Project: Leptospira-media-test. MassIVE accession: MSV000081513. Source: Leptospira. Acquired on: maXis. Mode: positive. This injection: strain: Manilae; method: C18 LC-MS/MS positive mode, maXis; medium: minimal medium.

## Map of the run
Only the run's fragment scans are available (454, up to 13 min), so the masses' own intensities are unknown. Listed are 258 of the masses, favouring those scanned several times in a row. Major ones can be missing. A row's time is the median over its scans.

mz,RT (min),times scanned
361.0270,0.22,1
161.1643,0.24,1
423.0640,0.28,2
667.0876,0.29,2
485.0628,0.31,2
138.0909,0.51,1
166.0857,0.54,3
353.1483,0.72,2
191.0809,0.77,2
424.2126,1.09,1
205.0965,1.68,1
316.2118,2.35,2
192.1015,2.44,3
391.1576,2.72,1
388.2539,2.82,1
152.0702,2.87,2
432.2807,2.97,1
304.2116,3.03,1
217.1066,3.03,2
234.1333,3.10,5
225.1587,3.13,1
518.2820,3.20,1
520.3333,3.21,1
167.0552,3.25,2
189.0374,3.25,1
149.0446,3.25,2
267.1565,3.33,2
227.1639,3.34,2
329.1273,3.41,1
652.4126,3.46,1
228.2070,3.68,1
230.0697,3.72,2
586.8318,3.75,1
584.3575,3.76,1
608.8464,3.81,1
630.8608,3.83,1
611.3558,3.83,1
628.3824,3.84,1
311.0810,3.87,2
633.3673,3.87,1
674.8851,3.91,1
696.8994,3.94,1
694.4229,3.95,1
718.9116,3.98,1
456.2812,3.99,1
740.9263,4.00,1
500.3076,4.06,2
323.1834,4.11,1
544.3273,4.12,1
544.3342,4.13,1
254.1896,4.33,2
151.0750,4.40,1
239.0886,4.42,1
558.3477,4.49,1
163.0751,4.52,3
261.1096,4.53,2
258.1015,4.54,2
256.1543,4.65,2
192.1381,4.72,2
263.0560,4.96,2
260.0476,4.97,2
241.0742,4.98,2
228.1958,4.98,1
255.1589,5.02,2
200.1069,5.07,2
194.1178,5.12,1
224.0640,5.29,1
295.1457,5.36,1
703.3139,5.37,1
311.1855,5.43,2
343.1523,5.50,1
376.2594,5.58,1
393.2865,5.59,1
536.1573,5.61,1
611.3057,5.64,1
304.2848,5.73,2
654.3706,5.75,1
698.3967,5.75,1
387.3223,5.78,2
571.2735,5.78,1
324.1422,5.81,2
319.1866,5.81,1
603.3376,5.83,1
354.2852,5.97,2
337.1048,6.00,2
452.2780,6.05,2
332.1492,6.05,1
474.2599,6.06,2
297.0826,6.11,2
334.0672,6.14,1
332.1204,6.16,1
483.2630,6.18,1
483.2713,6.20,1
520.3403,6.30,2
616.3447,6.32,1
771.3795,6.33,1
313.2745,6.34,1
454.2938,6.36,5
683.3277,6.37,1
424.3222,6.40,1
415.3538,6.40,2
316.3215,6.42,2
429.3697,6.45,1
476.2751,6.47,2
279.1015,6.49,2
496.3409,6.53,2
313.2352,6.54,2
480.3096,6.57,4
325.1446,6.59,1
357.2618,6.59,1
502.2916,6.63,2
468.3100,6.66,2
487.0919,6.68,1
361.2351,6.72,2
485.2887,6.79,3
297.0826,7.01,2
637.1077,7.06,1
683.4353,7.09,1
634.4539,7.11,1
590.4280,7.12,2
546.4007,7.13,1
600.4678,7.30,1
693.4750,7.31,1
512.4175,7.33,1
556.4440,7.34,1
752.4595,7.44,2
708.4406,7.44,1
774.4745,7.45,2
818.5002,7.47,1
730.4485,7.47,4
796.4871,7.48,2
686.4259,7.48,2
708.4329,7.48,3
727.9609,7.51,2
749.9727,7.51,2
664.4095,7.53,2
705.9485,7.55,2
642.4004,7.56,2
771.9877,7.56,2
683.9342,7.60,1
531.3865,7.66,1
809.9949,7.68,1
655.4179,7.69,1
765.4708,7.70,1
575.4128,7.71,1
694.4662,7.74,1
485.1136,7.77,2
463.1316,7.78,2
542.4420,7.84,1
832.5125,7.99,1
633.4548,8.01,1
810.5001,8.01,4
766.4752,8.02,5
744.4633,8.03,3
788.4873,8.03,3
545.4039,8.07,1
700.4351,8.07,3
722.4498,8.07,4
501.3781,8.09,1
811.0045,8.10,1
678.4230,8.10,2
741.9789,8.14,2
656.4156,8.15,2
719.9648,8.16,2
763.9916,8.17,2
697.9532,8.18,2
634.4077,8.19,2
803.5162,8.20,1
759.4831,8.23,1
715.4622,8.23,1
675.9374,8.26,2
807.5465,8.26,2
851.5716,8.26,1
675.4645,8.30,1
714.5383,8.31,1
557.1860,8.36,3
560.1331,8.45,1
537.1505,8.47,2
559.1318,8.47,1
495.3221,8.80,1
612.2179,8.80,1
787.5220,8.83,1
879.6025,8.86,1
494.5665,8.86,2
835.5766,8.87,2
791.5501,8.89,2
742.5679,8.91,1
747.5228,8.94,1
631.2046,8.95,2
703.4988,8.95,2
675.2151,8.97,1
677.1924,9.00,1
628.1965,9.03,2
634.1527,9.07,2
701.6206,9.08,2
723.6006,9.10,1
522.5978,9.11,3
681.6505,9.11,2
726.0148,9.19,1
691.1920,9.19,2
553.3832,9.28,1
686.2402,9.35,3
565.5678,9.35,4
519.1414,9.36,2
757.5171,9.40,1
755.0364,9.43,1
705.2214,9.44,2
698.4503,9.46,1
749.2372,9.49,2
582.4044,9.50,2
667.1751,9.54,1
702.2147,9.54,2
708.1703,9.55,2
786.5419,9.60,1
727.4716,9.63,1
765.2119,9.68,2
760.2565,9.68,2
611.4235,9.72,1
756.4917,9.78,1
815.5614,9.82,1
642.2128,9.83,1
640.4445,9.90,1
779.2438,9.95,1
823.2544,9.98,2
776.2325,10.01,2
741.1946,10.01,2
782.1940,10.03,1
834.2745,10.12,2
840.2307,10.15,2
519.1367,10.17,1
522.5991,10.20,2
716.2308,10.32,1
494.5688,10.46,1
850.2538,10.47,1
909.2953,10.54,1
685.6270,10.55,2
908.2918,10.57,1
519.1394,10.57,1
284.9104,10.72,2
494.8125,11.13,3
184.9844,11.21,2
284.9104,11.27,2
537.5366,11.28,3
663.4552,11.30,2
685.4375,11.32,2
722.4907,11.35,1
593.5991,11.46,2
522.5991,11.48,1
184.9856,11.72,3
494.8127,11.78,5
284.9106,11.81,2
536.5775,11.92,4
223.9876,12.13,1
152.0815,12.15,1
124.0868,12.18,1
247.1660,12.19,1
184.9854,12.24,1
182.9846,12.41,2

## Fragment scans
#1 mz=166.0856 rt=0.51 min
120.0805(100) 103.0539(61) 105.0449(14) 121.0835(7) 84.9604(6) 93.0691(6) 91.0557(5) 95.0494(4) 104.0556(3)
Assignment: Phenylalanine, C9H11NO2, [M+H]+, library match (level 2). SMILES NC(Cc1ccccc1)C(=O)O.
Assigned peaks: m/z 120.0805 C8H10N+ phenylalanine immonium | m/z 103.0539 C8H7+ (loss of CH5NO2) | m/z 95.0494 C6H7O+ (loss of C3H5NO) | m/z 93.0691 C7H9+ from *Cc1ccccc1

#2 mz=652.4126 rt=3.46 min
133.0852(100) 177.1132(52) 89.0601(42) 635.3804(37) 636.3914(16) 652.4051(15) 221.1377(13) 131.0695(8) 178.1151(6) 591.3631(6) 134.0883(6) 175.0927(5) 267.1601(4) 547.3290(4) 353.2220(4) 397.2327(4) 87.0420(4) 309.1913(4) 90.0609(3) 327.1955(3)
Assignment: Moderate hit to HO-PEG14-OH, OCCOCCOCCOCCOCCOCCOCCOCCOCCOCCOCCOCCOCCOCCO; C28H58O15 as [M+NH4]+. The formula is firmer than the structure.
Assigned peaks: m/z 652.4051 C28H62NO15+ precursor | m/z 221.1377 C10H21O5+ | m/z 177.1132 C8H17O4+ | m/z 133.0852 C6H13O3+ | m/z 131.0695 C6H11O3+ | m/z 89.0601 C4H9O2+

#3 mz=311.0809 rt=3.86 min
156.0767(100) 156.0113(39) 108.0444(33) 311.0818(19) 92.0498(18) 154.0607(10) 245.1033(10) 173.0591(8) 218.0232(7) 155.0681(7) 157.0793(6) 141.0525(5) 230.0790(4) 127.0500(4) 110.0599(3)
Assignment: [M+H]+ of C12H14N4O4S, probably Sulfadimethoxine, COc1cc(NS(=O)(=O)c2ccc(N)cc2)nc(OC)n1. (p = 0.79).
Assigned peaks: m/z 311.0818 C12H15N4O4S+ precursor | m/z 245.1033 C12H13N4O2+ (loss of H2O2S) | m/z 218.0232 C6H8N3O4S+ from *S(=O)(=O)Nc1cc(OC)nc(OC)n1 | m/z 156.0767 C6H10N3O2+ from *Nc1cc(OC)nc(OC)n1 | m/z 156.0113 C6H6NO2S+ from *S(=O)(=O)c1ccc(N)cc1 | m/z 154.0607 C6H8N3O2+ from *Nc1cc(OC)nc(OC)n1 | m/z 108.0444 C6H6NO+ | m/z 92.0498 C6H6N+ from *c1ccc(N)cc1
Chance of each structure for C12H14N4O4S [M+H]+: Sulfadimethoxine, COc1cc(NS(=O)(=O)c2ccc(N)cc2)nc(OC)n1: 79% | sulphamoprine, COc1cc(OC)nc(NS(=O)(=O)c2ccc(N)cc2)n1: 9% | Sulfadoxine, COc1ncnc(NS(=O)(=O)c2ccc(N)cc2)c1OC: 5% | none of these: 7%

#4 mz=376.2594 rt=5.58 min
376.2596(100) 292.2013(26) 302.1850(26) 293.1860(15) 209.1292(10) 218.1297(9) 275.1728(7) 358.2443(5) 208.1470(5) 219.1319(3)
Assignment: Tentatively CC(C)(C)C(=O)Nc1cc(NC(=O)C(C)(C)C)cc(NC(=O)C(C)(C)C)c1 (C21H33N3O3, [M+H]+). (p = 0.69).
Assigned peaks: m/z 376.2596 C21H34N3O3+ precursor | m/z 302.1850 C17H24N3O2+ (loss of C4H10O) | m/z 293.1860 C16H25N2O3+ (loss of C5H9N) | m/z 292.2013 C16H26N3O2+ (loss of C5H8O) | m/z 275.1728 C16H23N2O2+ | m/z 218.1297 C12H16N3O+ | m/z 209.1292 C11H17N2O2+
Chance of each structure for C21H33N3O3 [M+H]+: CC(C)(C)C(=O)Nc1cc(NC(=O)C(C)(C)C)cc(NC(=O)C(C)(C)C)c1: 69% | none of these: 31%

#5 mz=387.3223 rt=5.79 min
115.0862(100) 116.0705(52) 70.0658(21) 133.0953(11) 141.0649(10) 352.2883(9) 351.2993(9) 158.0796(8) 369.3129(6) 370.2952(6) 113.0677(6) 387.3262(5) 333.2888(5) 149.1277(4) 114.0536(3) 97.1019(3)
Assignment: Tentatively 3-hydroxyhexadecanoyl ornithine, CCCCCCCCCCCCCC(O)CC(=O)NC(CCCN)C(=O)O or a related isomer (C21H42N2O4, [M+H]+). (p = 0.60). Likely class: Carboxylic acids and derivatives.
Assigned peaks: m/z 370.2952 C21H40NO4+ (loss of NH3) | m/z 369.3129 C21H41N2O3+ (loss of H2O) | m/z 351.2993 C21H39N2O2+ (loss of 2 H2O) | m/z 333.2888 C21H37N2O+ (loss of 3 H2O) | m/z 158.0796 C7H12NO3+ | m/z 141.0649 C6H9N2O2+ | m/z 116.0705 C5H10NO2+ | m/z 115.0862 C5H11N2O+ | m/z 70.0658 C4H8N+

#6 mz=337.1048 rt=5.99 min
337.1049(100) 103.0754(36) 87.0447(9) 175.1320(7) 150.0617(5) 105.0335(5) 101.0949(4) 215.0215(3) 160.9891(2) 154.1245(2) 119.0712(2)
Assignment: Tentatively Diethylene glycol dibenzoate, O=C(OCCOCCOC(=O)c1ccccc1)c1ccccc1 (C18H18O5, [M+Na]+). (p = 0.63).
Assigned peaks: m/z 337.1049 C18H18NaO5+ precursor | m/z 119.0712 C5H11O3+ | m/z 105.0335 C7H5O+ | m/z 103.0754 C5H11O2+ | m/z 101.0949 C6H13O+ | m/z 87.0447 C4H7O2+
Chance of each structure for C18H18O5 [M+Na]+: Diethylene glycol dibenzoate, O=C(OCCOCCOC(=O)c1ccccc1)c1ccccc1: 63% | none of these: 37%

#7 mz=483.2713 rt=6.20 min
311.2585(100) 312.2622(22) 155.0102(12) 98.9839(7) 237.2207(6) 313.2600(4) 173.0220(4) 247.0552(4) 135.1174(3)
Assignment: A weak lead: LPG 16:1, C22H43O9P, [M+H]+. (p = 0.52).
Assigned peaks: m/z 311.2585 C19H35O3+ | m/z 237.2207 C16H29O+ | m/z 155.0102 C3H8O5P+ | m/z 98.9839 H4O4P+

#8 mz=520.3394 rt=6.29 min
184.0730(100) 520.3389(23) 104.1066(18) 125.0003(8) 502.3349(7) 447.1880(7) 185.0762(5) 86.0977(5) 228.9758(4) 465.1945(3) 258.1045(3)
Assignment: Lipid: LPC 18:2 (C26H50NO7P, [M+H]+).
Assigned peaks: m/z 520.3389 C26H51NO7P+ precursor | m/z 184.0730 C5H15NO4P+ | m/z 125.0003 C2H6O4P+ | m/z 104.1066 C5H14NO+ | m/z 86.0977 C5H12N+

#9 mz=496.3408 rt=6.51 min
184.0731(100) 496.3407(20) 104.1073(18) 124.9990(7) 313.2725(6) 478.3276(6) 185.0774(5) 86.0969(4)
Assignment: lysophosphatidylcholine; LPC 16:0; C24H50NO7P; [M+H]+.
Assigned peaks: m/z 496.3407 C24H51NO7P+ precursor | m/z 478.3276 C24H49NO6P+ (loss of H2O) | m/z 313.2725 C19H37O3+ | m/z 184.0731 C5H15NO4P+ | m/z 124.9990 C2H6O4P+ | m/z 104.1073 C5H14NO+

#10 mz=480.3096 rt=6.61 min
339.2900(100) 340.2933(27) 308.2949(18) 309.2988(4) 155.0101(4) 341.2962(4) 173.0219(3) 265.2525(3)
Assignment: [M+H]+ of LPE 18:1, C23H46NO7P (rule-based lipid annotation). Double-bond position and branching are not determined.
Assigned peaks: m/z 339.2900 C21H39O3+ | m/z 308.2949 C20H38NO+

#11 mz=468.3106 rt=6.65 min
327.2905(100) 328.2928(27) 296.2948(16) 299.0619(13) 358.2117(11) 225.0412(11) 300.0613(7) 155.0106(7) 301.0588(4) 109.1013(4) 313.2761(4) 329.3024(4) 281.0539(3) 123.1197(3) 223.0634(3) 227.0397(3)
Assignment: Fragments are those of a lysophosphatidylethanolamine. Mass fits LPE 17:0, C22H46NO7P, as [M+H]+.
Assigned peaks: m/z 327.2905 C20H39O3+ | m/z 313.2761 C19H37O3+ | m/z 296.2948 C19H38NO+ | m/z 155.0106 C3H8O5P+ | m/z 109.1013 C8H13+

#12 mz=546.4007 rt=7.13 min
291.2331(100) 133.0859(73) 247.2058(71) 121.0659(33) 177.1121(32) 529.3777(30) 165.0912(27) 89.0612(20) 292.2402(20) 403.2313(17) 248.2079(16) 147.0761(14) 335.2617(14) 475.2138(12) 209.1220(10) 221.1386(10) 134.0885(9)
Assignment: Tentatively CCCCCCCCCc1ccc(OCCOCCOCCOCCOCCOCCOCCO)cc1 or a related isomer (C29H52O8, [M+NH4]+). (p = 0.51).
Assigned peaks: m/z 529.3777 C29H53O8+ (loss of NH3) | m/z 403.2313 C20H35O8+ | m/z 291.2331 C19H31O2+ | m/z 247.2058 C17H27O+ | m/z 165.0912 C10H13O2+ | m/z 121.0659 C8H9O+
Chance of each structure for C29H52O8 [M+NH4]+: CCCCCCCCCc1ccc(OCCOCCOCCOCCOCCOCCOCCO)cc1: 21% | CCCCCCC(C)(C)c1ccc(OCCOCCOCCOCCOCCOCCOCCO)cc1: 17% | none of these: 62%

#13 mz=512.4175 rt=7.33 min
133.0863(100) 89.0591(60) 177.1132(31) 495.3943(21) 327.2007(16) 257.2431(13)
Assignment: Tentatively Dodecylheptaglycol, CCCCCCCCCCCCOCCOCCOCCOCCOCCOCCOCCO or a related isomer (C26H54O8, [M+NH4]+). A better scan would help confirm this. (p = 0.53).
Assigned peaks: m/z 327.2007 C14H31O8+ | m/z 177.1132 C8H17O4+ | m/z 133.0863 C6H13O3+ | m/z 89.0591 C4H9O2+

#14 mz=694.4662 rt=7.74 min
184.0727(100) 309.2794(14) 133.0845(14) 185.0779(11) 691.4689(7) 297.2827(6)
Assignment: A weak lead: PS 29:0, C35H68NO10P, [M+H]+. (p = 0.61).
Assigned peaks: m/z 309.2794 C20H37O2+ | m/z 184.0727 C5H15NO4P+

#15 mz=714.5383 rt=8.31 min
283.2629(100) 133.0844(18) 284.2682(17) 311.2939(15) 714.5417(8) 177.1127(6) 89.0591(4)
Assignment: Likely CCCCCCCCCCCCCCCC(=O)OCCOCCOCCOCCOCCOCCOCCOCCOCCOCCO or a close isomer (C36H72O12, [M+NH4]+). (p = 0.73). Likely class: Fatty Acyls.
Assigned peaks: m/z 714.5417 C36H76NO12+ precursor | m/z 311.2939 C20H39O2+ | m/z 283.2629 C18H35O2+ | m/z 177.1127 C8H17O4+ | m/z 133.0844 C6H13O3+ | m/z 89.0591 C4H9O2+

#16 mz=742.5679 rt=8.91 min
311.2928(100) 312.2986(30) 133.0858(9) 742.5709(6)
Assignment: Tentatively CCCCCCCCCCCCCCCCCC(=O)OCCOCCOCCOCCOCCOCCOCCOCCOCCOCCO or a related isomer (C38H76O12, [M+NH4]+). (p = 0.69).
Assigned peaks: m/z 742.5709 C38H80NO12+ precursor | m/z 311.2928 C20H39O2+ | m/z 133.0858 C6H13O3+

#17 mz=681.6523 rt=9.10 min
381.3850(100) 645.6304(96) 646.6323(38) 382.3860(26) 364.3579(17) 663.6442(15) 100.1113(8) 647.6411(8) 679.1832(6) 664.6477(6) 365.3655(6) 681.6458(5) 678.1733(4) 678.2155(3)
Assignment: Tentatively CCCCCCC(O)CCCCCCCCCCC(=O)NCCCCCCNC(=O)CCCCCCCCCCC(O)CCCCCC or a related isomer (C42H84N2O4, [M+H]+). (p = 0.51). Likely class: Fatty Acyls.
Assigned peaks: m/z 681.6458 C42H85N2O4+ precursor | m/z 663.6442 C42H83N2O3+ (loss of H2O) | m/z 645.6304 C42H81N2O2+ (loss of 2 H2O) | m/z 381.3850 C24H49N2O+ | m/z 364.3579 C24H46NO+ | m/z 100.1113 C6H14N+

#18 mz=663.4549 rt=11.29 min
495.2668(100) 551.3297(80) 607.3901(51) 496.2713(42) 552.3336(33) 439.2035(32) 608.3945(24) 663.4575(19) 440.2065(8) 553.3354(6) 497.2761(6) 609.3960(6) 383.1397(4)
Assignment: [M+H]+ of Tris(2,4-di-tert-butylphenyl)phosphate (C42H63O4P); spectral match. c1(OP(=O)(Oc2ccc(C(C)(C)C)cc2C(C)(C)C)Oc2ccc(C(C)(C)C)cc2C(C)(C)C)ccc(C(C)(C)C)cc1C(C)(C)C Isomers are not excluded.
Assigned peaks: m/z 663.4575 C42H64O4P+ precursor | m/z 607.3901 C38H56O4P+ (loss of C4H8) | m/z 551.3297 C34H48O4P+ | m/z 495.2668 C30H40O4P+ | m/z 439.2035 C26H32O4P+ | m/z 383.1397 C22H24O4P+

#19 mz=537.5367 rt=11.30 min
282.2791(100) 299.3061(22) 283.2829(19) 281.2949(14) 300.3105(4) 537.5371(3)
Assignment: Tentatively N-[2-(hexadecanoylamino)ethyl]hexadecanamide, CCCCCCCCCCCCCCCC(=O)NCCNC(=O)CCCCCCCCCCCCCCC or a related isomer (C34H68N2O2, [M+H]+). (p = 0.68).
Assigned peaks: m/z 537.5371 C34H69N2O2+ precursor | m/z 299.3061 C18H39N2O+ | m/z 282.2791 C18H36NO+ | m/z 281.2949 C18H37N2+

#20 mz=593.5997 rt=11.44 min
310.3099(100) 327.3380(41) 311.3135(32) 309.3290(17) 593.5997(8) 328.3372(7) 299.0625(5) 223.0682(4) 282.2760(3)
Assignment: Likely CCCCCCCCCCCCCCCCCC(=O)NCCNC(=O)CCCCCCCCCCCCCCCCC or a close isomer (C38H76N2O2, [M+H]+). (p = 0.75).
Assigned peaks: m/z 593.5997 C38H77N2O2+ precursor | m/z 327.3380 C20H43N2O+ | m/z 310.3099 C20H40NO+

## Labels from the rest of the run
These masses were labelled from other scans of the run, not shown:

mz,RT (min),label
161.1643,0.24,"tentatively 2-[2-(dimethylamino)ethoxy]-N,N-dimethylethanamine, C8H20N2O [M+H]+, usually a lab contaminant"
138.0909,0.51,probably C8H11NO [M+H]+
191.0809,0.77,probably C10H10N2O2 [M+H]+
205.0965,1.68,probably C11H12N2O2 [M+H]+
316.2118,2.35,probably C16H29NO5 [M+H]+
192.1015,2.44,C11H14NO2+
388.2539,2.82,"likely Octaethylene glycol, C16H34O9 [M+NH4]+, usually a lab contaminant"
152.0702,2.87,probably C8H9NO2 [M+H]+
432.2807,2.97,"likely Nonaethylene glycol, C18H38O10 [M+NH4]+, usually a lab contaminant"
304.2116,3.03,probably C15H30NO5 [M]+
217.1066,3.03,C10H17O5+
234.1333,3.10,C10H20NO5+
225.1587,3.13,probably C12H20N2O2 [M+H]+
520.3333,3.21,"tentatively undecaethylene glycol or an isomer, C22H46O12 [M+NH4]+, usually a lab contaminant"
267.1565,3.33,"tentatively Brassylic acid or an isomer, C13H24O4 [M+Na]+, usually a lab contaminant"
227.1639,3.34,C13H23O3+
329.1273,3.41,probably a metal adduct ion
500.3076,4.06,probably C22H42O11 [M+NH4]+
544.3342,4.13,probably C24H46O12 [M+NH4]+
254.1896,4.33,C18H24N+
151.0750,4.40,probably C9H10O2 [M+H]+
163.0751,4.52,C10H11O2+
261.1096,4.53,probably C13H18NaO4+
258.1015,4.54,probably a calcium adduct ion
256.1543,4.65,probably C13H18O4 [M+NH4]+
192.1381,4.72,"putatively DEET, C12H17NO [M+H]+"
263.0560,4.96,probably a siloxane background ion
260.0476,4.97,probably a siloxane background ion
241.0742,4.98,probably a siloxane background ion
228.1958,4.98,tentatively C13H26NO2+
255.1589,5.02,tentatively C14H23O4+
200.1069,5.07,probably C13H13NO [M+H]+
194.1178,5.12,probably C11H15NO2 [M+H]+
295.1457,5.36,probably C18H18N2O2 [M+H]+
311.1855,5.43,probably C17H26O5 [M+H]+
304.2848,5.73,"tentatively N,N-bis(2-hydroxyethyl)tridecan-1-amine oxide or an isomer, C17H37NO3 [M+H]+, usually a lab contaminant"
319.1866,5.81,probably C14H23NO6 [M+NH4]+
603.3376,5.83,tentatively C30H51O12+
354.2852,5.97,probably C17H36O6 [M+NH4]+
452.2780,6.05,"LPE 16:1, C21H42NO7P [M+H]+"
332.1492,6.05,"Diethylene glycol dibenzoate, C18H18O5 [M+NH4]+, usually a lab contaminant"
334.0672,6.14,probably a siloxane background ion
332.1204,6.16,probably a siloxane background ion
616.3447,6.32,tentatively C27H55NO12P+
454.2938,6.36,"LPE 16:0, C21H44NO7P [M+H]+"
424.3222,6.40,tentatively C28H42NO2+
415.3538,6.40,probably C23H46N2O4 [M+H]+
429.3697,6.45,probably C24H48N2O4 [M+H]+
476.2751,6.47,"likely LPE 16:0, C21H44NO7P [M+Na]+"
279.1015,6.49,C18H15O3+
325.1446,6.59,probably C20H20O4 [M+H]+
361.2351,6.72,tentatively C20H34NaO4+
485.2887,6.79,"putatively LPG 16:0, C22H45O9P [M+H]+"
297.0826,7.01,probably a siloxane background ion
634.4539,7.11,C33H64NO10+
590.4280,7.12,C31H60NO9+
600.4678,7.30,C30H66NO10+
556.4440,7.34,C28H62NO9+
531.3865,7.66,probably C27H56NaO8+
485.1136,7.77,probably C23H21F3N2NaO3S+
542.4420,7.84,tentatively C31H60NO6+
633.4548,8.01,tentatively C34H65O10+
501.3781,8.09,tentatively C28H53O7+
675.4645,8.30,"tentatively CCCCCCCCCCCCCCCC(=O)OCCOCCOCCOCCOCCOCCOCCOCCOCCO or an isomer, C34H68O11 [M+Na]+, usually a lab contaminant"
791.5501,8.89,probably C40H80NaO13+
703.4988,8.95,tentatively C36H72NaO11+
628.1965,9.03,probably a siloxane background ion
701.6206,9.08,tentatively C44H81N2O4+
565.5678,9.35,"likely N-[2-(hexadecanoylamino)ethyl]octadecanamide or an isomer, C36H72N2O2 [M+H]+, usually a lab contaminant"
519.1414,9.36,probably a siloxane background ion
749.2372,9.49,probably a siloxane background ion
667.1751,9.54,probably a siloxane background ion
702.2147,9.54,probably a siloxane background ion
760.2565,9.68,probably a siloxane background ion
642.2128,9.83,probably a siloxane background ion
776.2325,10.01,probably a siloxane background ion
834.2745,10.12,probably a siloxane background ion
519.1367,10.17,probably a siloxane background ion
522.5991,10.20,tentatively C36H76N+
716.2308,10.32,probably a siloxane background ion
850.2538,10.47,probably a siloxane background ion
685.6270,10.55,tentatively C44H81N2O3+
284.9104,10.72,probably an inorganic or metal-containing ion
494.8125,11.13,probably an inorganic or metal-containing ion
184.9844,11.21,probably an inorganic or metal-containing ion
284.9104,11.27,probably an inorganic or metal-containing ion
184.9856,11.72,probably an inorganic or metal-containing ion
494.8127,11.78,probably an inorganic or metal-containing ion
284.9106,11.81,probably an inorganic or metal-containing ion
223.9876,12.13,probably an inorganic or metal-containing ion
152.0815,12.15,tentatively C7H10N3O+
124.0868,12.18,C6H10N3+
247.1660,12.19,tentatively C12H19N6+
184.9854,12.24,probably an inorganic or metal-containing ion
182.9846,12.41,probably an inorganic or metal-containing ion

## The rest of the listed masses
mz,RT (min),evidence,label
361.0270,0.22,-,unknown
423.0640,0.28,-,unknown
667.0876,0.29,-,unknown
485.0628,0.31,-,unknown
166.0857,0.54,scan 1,"putatively Phenylalanine, C9H11NO2 [M+H]+"
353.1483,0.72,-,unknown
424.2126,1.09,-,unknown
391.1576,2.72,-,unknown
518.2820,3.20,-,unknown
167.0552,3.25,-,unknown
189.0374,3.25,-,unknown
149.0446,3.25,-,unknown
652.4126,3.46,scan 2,"tentatively HO-PEG14-OH or an isomer, C28H58O15 [M+NH4]+, usually a lab contaminant"
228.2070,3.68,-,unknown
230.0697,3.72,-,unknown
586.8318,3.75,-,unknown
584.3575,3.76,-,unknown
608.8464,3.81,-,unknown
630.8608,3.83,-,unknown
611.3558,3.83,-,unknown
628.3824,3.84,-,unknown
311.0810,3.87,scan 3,"likely Sulfadimethoxine, C12H14N4O4S [M+H]+, often an added standard"
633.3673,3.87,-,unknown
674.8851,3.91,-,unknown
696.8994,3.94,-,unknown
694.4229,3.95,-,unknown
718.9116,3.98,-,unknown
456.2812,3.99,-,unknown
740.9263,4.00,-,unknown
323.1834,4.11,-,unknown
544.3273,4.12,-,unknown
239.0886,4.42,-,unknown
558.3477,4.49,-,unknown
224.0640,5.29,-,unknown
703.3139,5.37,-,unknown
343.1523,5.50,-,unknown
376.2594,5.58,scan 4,"tentatively CC(C)(C)C(=O)Nc1cc(NC(=O)C(C)(C)C)cc(NC(=O)C(C)(C)C)c1, C21H33N3O3 [M+H]+, usually a lab contaminant"
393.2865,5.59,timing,"probably [M+NH4]+ of the molecule that gives 376.2594 (C21H33N3O3), usually a lab contaminant"
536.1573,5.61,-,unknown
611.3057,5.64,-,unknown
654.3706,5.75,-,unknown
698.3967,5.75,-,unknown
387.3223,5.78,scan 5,"tentatively 3-hydroxyhexadecanoyl ornithine or an isomer, C21H42N2O4 [M+H]+"
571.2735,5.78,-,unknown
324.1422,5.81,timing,probably [M+Na]+ of the molecule that gives 319.1866 (C14H23NO6)
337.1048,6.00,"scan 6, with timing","probably [M+Na]+ of the molecule that gives 332.1492 (Diethylene glycol dibenzoate), usually a lab contaminant"
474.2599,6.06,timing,probably [M+Na]+ of the molecule that gives 452.2780 (LPE 16:1)
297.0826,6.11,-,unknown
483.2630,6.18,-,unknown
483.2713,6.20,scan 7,"tentatively LPG 16:1, C22H43O9P [M+H]+"
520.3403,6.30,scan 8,"LPC 18:2, C26H50NO7P [M+H]+"
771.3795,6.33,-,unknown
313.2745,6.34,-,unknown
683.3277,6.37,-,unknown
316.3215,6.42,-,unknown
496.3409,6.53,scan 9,"LPC 16:0, C24H50NO7P [M+H]+"
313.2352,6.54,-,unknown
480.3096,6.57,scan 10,"LPE 18:1, C23H46NO7P [M+H]+"
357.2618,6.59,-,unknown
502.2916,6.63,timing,probably [M+Na]+ of the molecule that gives 480.3096 (LPE 18:1)
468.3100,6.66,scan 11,"LPE 17:0, C22H46NO7P [M+H]+"
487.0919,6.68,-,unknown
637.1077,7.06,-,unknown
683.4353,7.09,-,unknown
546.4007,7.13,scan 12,"tentatively CCCCCCCCCc1ccc(OCCOCCOCCOCCOCCOCCOCCO)cc1 or an isomer, C29H52O8 [M+NH4]+, usually a lab contaminant"
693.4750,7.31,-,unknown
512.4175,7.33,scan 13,"tentatively Dodecylheptaglycol or an isomer, C26H54O8 [M+NH4]+, usually a lab contaminant"
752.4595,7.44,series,"probably an ethoxylated polymer, one of a series 44.026 Da apart in neutral mass"
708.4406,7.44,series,"probably an ethoxylated polymer, one of a series 44.026 Da apart in neutral mass"
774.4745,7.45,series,"probably an ethoxylated polymer, one of a series 44.026 Da apart in neutral mass"
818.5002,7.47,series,"probably an ethoxylated polymer, one of a series 44.026 Da apart in neutral mass"
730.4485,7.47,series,"probably an ethoxylated polymer, one of a series 44.026 Da apart in neutral mass"
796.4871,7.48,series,"probably an ethoxylated polymer, one of a series 44.026 Da apart in neutral mass"
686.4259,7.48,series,"probably an ethoxylated polymer, one of a series 44.026 Da apart in neutral mass"
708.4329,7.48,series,"probably an ethoxylated polymer, one of a series 44.026 Da apart in neutral mass"
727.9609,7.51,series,"probably an ethoxylated polymer, one of a series 44.026 Da apart in neutral mass"
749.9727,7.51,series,"probably an ethoxylated polymer, one of a series 44.026 Da apart in neutral mass"
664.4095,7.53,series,"probably an ethoxylated polymer, one of a series 44.026 Da apart in neutral mass"
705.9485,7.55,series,"probably an ethoxylated polymer, one of a series 44.026 Da apart in neutral mass"
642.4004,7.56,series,"probably an ethoxylated polymer, one of a series 44.026 Da apart in neutral mass"
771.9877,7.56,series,"probably an ethoxylated polymer, one of a series 44.026 Da apart in neutral mass"
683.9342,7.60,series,"probably an ethoxylated polymer, one of a series 44.026 Da apart in neutral mass"
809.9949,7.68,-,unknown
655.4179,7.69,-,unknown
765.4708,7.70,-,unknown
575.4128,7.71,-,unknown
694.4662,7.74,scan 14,"tentatively PS 29:0, C35H68NO10P [M+H]+"
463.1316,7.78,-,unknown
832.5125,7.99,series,"probably an ethoxylated polymer, one of a series 44.026 Da apart in neutral mass"
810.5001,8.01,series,"probably an ethoxylated polymer, one of a series 44.026 Da apart in neutral mass"
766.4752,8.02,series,"probably an ethoxylated polymer, one of a series 44.026 Da apart in neutral mass"
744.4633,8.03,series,"probably an ethoxylated polymer, one of a series 44.026 Da apart in neutral mass"
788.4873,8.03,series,"probably an ethoxylated polymer, one of a series 44.026 Da apart in neutral mass"
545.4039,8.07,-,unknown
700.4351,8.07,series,"probably an ethoxylated polymer, one of a series 44.026 Da apart in neutral mass"
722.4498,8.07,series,"probably an ethoxylated polymer, one of a series 44.026 Da apart in neutral mass"
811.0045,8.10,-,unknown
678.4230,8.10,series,"probably an ethoxylated polymer, one of a series 44.026 Da apart in neutral mass"
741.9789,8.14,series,"probably an ethoxylated polymer, one of a series 44.026 Da apart in neutral mass"
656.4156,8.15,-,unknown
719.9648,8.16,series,"probably an ethoxylated polymer, one of a series 44.026 Da apart in neutral mass"
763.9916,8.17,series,"probably an ethoxylated polymer, one of a series 44.026 Da apart in neutral mass"
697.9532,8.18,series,"probably an ethoxylated polymer, one of a series 44.026 Da apart in neutral mass"
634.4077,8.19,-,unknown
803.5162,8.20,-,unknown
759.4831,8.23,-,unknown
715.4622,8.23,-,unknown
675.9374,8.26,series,"probably an ethoxylated polymer, one of a series 44.026 Da apart in neutral mass"
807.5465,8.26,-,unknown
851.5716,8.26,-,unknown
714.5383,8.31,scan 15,"likely CCCCCCCCCCCCCCCC(=O)OCCOCCOCCOCCOCCOCCOCCOCCOCCOCCO or an isomer, C36H72O12 [M+NH4]+, usually a lab contaminant"
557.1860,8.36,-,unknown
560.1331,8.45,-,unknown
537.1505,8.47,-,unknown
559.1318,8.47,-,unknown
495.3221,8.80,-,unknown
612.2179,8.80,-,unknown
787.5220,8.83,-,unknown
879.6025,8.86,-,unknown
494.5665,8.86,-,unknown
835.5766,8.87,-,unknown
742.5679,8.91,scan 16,"tentatively CCCCCCCCCCCCCCCCCC(=O)OCCOCCOCCOCCOCCOCCOCCOCCOCCOCCO or an isomer, C38H76O12 [M+NH4]+, usually a lab contaminant"
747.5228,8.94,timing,"probably [M+Na]+ of the molecule that gives 742.5679 (C38H76O12), usually a lab contaminant"
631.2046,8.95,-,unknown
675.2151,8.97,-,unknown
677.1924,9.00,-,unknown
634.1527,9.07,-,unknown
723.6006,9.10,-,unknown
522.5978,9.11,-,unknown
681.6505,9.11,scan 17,"tentatively CCCCCCC(O)CCCCCCCCCCC(=O)NCCCCCCNC(=O)CCCCCCCCCCC(O)CCCCCC or an isomer, C42H84N2O4 [M+H]+, usually a lab contaminant"
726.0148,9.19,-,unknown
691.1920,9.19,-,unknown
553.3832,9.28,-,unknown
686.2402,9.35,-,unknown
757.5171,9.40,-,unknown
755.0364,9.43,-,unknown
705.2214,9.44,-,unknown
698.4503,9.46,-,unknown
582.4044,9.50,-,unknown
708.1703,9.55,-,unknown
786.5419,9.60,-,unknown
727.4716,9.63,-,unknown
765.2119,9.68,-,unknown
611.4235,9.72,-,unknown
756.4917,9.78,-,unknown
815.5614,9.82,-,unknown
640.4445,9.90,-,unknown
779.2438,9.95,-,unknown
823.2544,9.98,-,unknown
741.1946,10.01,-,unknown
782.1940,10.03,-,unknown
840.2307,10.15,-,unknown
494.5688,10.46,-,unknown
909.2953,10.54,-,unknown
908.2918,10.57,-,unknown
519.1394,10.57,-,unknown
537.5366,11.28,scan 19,"tentatively N-[2-(hexadecanoylamino)ethyl]hexadecanamide or an isomer, C34H68N2O2 [M+H]+, usually a lab contaminant"
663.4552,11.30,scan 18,"putatively Tris(2,4-di-tert-butylphenyl)phosphate, C42H63O4P [M+H]+, usually a lab contaminant"
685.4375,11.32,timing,"probably [M+Na]+ of the molecule that gives 663.4552 (putatively Tris(2,4-di-tert-butylphenyl)phosphate), usually a lab contaminant"
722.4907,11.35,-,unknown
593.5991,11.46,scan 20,"likely CCCCCCCCCCCCCCCCCC(=O)NCCNC(=O)CCCCCCCCCCCCCCCCC or an isomer, C38H76N2O2 [M+H]+, usually a lab contaminant"
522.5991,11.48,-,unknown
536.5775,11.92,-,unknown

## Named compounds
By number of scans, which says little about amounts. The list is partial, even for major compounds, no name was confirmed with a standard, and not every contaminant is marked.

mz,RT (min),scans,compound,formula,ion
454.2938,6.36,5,LPE 16:0,C21H44NO7P,[M+H]+
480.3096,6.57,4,LPE 18:1,C23H46NO7P,[M+H]+
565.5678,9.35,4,"likely N-[2-(hexadecanoylamino)ethyl]octadecanamide or an isomer, usually a lab contaminant",C36H72N2O2,[M+H]+
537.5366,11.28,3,"tentatively N-[2-(hexadecanoylamino)ethyl]hexadecanamide or an isomer, usually a lab contaminant",C34H68N2O2,[M+H]+
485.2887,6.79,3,putatively LPG 16:0,C22H45O9P,[M+H]+
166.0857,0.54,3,putatively Phenylalanine,C9H11NO2,[M+H]+
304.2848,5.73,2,"tentatively N,N-bis(2-hydroxyethyl)tridecan-1-amine oxide or an isomer, usually a lab contaminant",C17H37NO3,[M+H]+
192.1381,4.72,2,putatively DEET,C12H17NO,[M+H]+
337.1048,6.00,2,"Diethylene glycol dibenzoate, usually a lab contaminant",C18H18O5,probably [M+Na]+
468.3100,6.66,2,LPE 17:0,C22H46NO7P,[M+H]+
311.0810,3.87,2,"likely Sulfadimethoxine, often an added standard",C12H14N4O4S,[M+H]+
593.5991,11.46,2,"likely CCCCCCCCCCCCCCCCCC(=O)NCCNC(=O)CCCCCCCCCCCCCCCCC or an isomer, usually a lab contaminant",C38H76N2O2,[M+H]+
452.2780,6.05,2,LPE 16:1,C21H42NO7P,[M+H]+
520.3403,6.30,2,LPC 18:2,C26H50NO7P,[M+H]+
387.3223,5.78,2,tentatively 3-hydroxyhexadecanoyl ornithine or an isomer,C21H42N2O4,[M+H]+
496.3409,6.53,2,LPC 16:0,C24H50NO7P,[M+H]+
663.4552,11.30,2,"putatively Tris(2,4-di-tert-butylphenyl)phosphate, usually a lab contaminant",C42H63O4P,[M+H]+
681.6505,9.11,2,"tentatively CCCCCCC(O)CCCCCCCCCCC(=O)NCCCCCCNC(=O)CCCCCCCCCCC(O)CCCCCC or an isomer, usually a lab contaminant",C42H84N2O4,[M+H]+
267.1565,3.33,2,"tentatively Brassylic acid or an isomer, usually a lab contaminant",C13H24O4,[M+Na]+
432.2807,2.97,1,"likely Nonaethylene glycol, usually a lab contaminant",C18H38O10,[M+NH4]+
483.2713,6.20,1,tentatively LPG 16:1,C22H43O9P,[M+H]+
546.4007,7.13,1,"tentatively CCCCCCCCCc1ccc(OCCOCCOCCOCCOCCOCCOCCO)cc1 or an isomer, usually a lab contaminant",C29H52O8,[M+NH4]+
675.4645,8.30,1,"tentatively CCCCCCCCCCCCCCCC(=O)OCCOCCOCCOCCOCCOCCOCCOCCOCCO or an isomer, usually a lab contaminant",C34H68O11,[M+Na]+
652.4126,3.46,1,"tentatively HO-PEG14-OH or an isomer, usually a lab contaminant",C28H58O15,[M+NH4]+
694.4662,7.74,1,tentatively PS 29:0,C35H68NO10P,[M+H]+
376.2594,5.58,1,"tentatively CC(C)(C)C(=O)Nc1cc(NC(=O)C(C)(C)C)cc(NC(=O)C(C)(C)C)c1, usually a lab contaminant",C21H33N3O3,[M+H]+
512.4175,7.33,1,"tentatively Dodecylheptaglycol or an isomer, usually a lab contaminant",C26H54O8,[M+NH4]+
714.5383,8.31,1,"likely CCCCCCCCCCCCCCCC(=O)OCCOCCOCCOCCOCCOCCOCCOCCOCCOCCO or an isomer, usually a lab contaminant",C36H72O12,[M+NH4]+
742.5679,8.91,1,"tentatively CCCCCCCCCCCCCCCCCC(=O)OCCOCCOCCOCCOCCOCCOCCOCCOCCOCCO or an isomer, usually a lab contaminant",C38H76O12,[M+NH4]+
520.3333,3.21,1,"tentatively undecaethylene glycol or an isomer, usually a lab contaminant",C22H46O12,[M+NH4]+
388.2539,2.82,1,"likely Octaethylene glycol, usually a lab contaminant",C16H34O9,[M+NH4]+
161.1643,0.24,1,"tentatively 2-[2-(dimethylamino)ethoxy]-N,N-dimethylethanamine, usually a lab contaminant",C8H20N2O,[M+H]+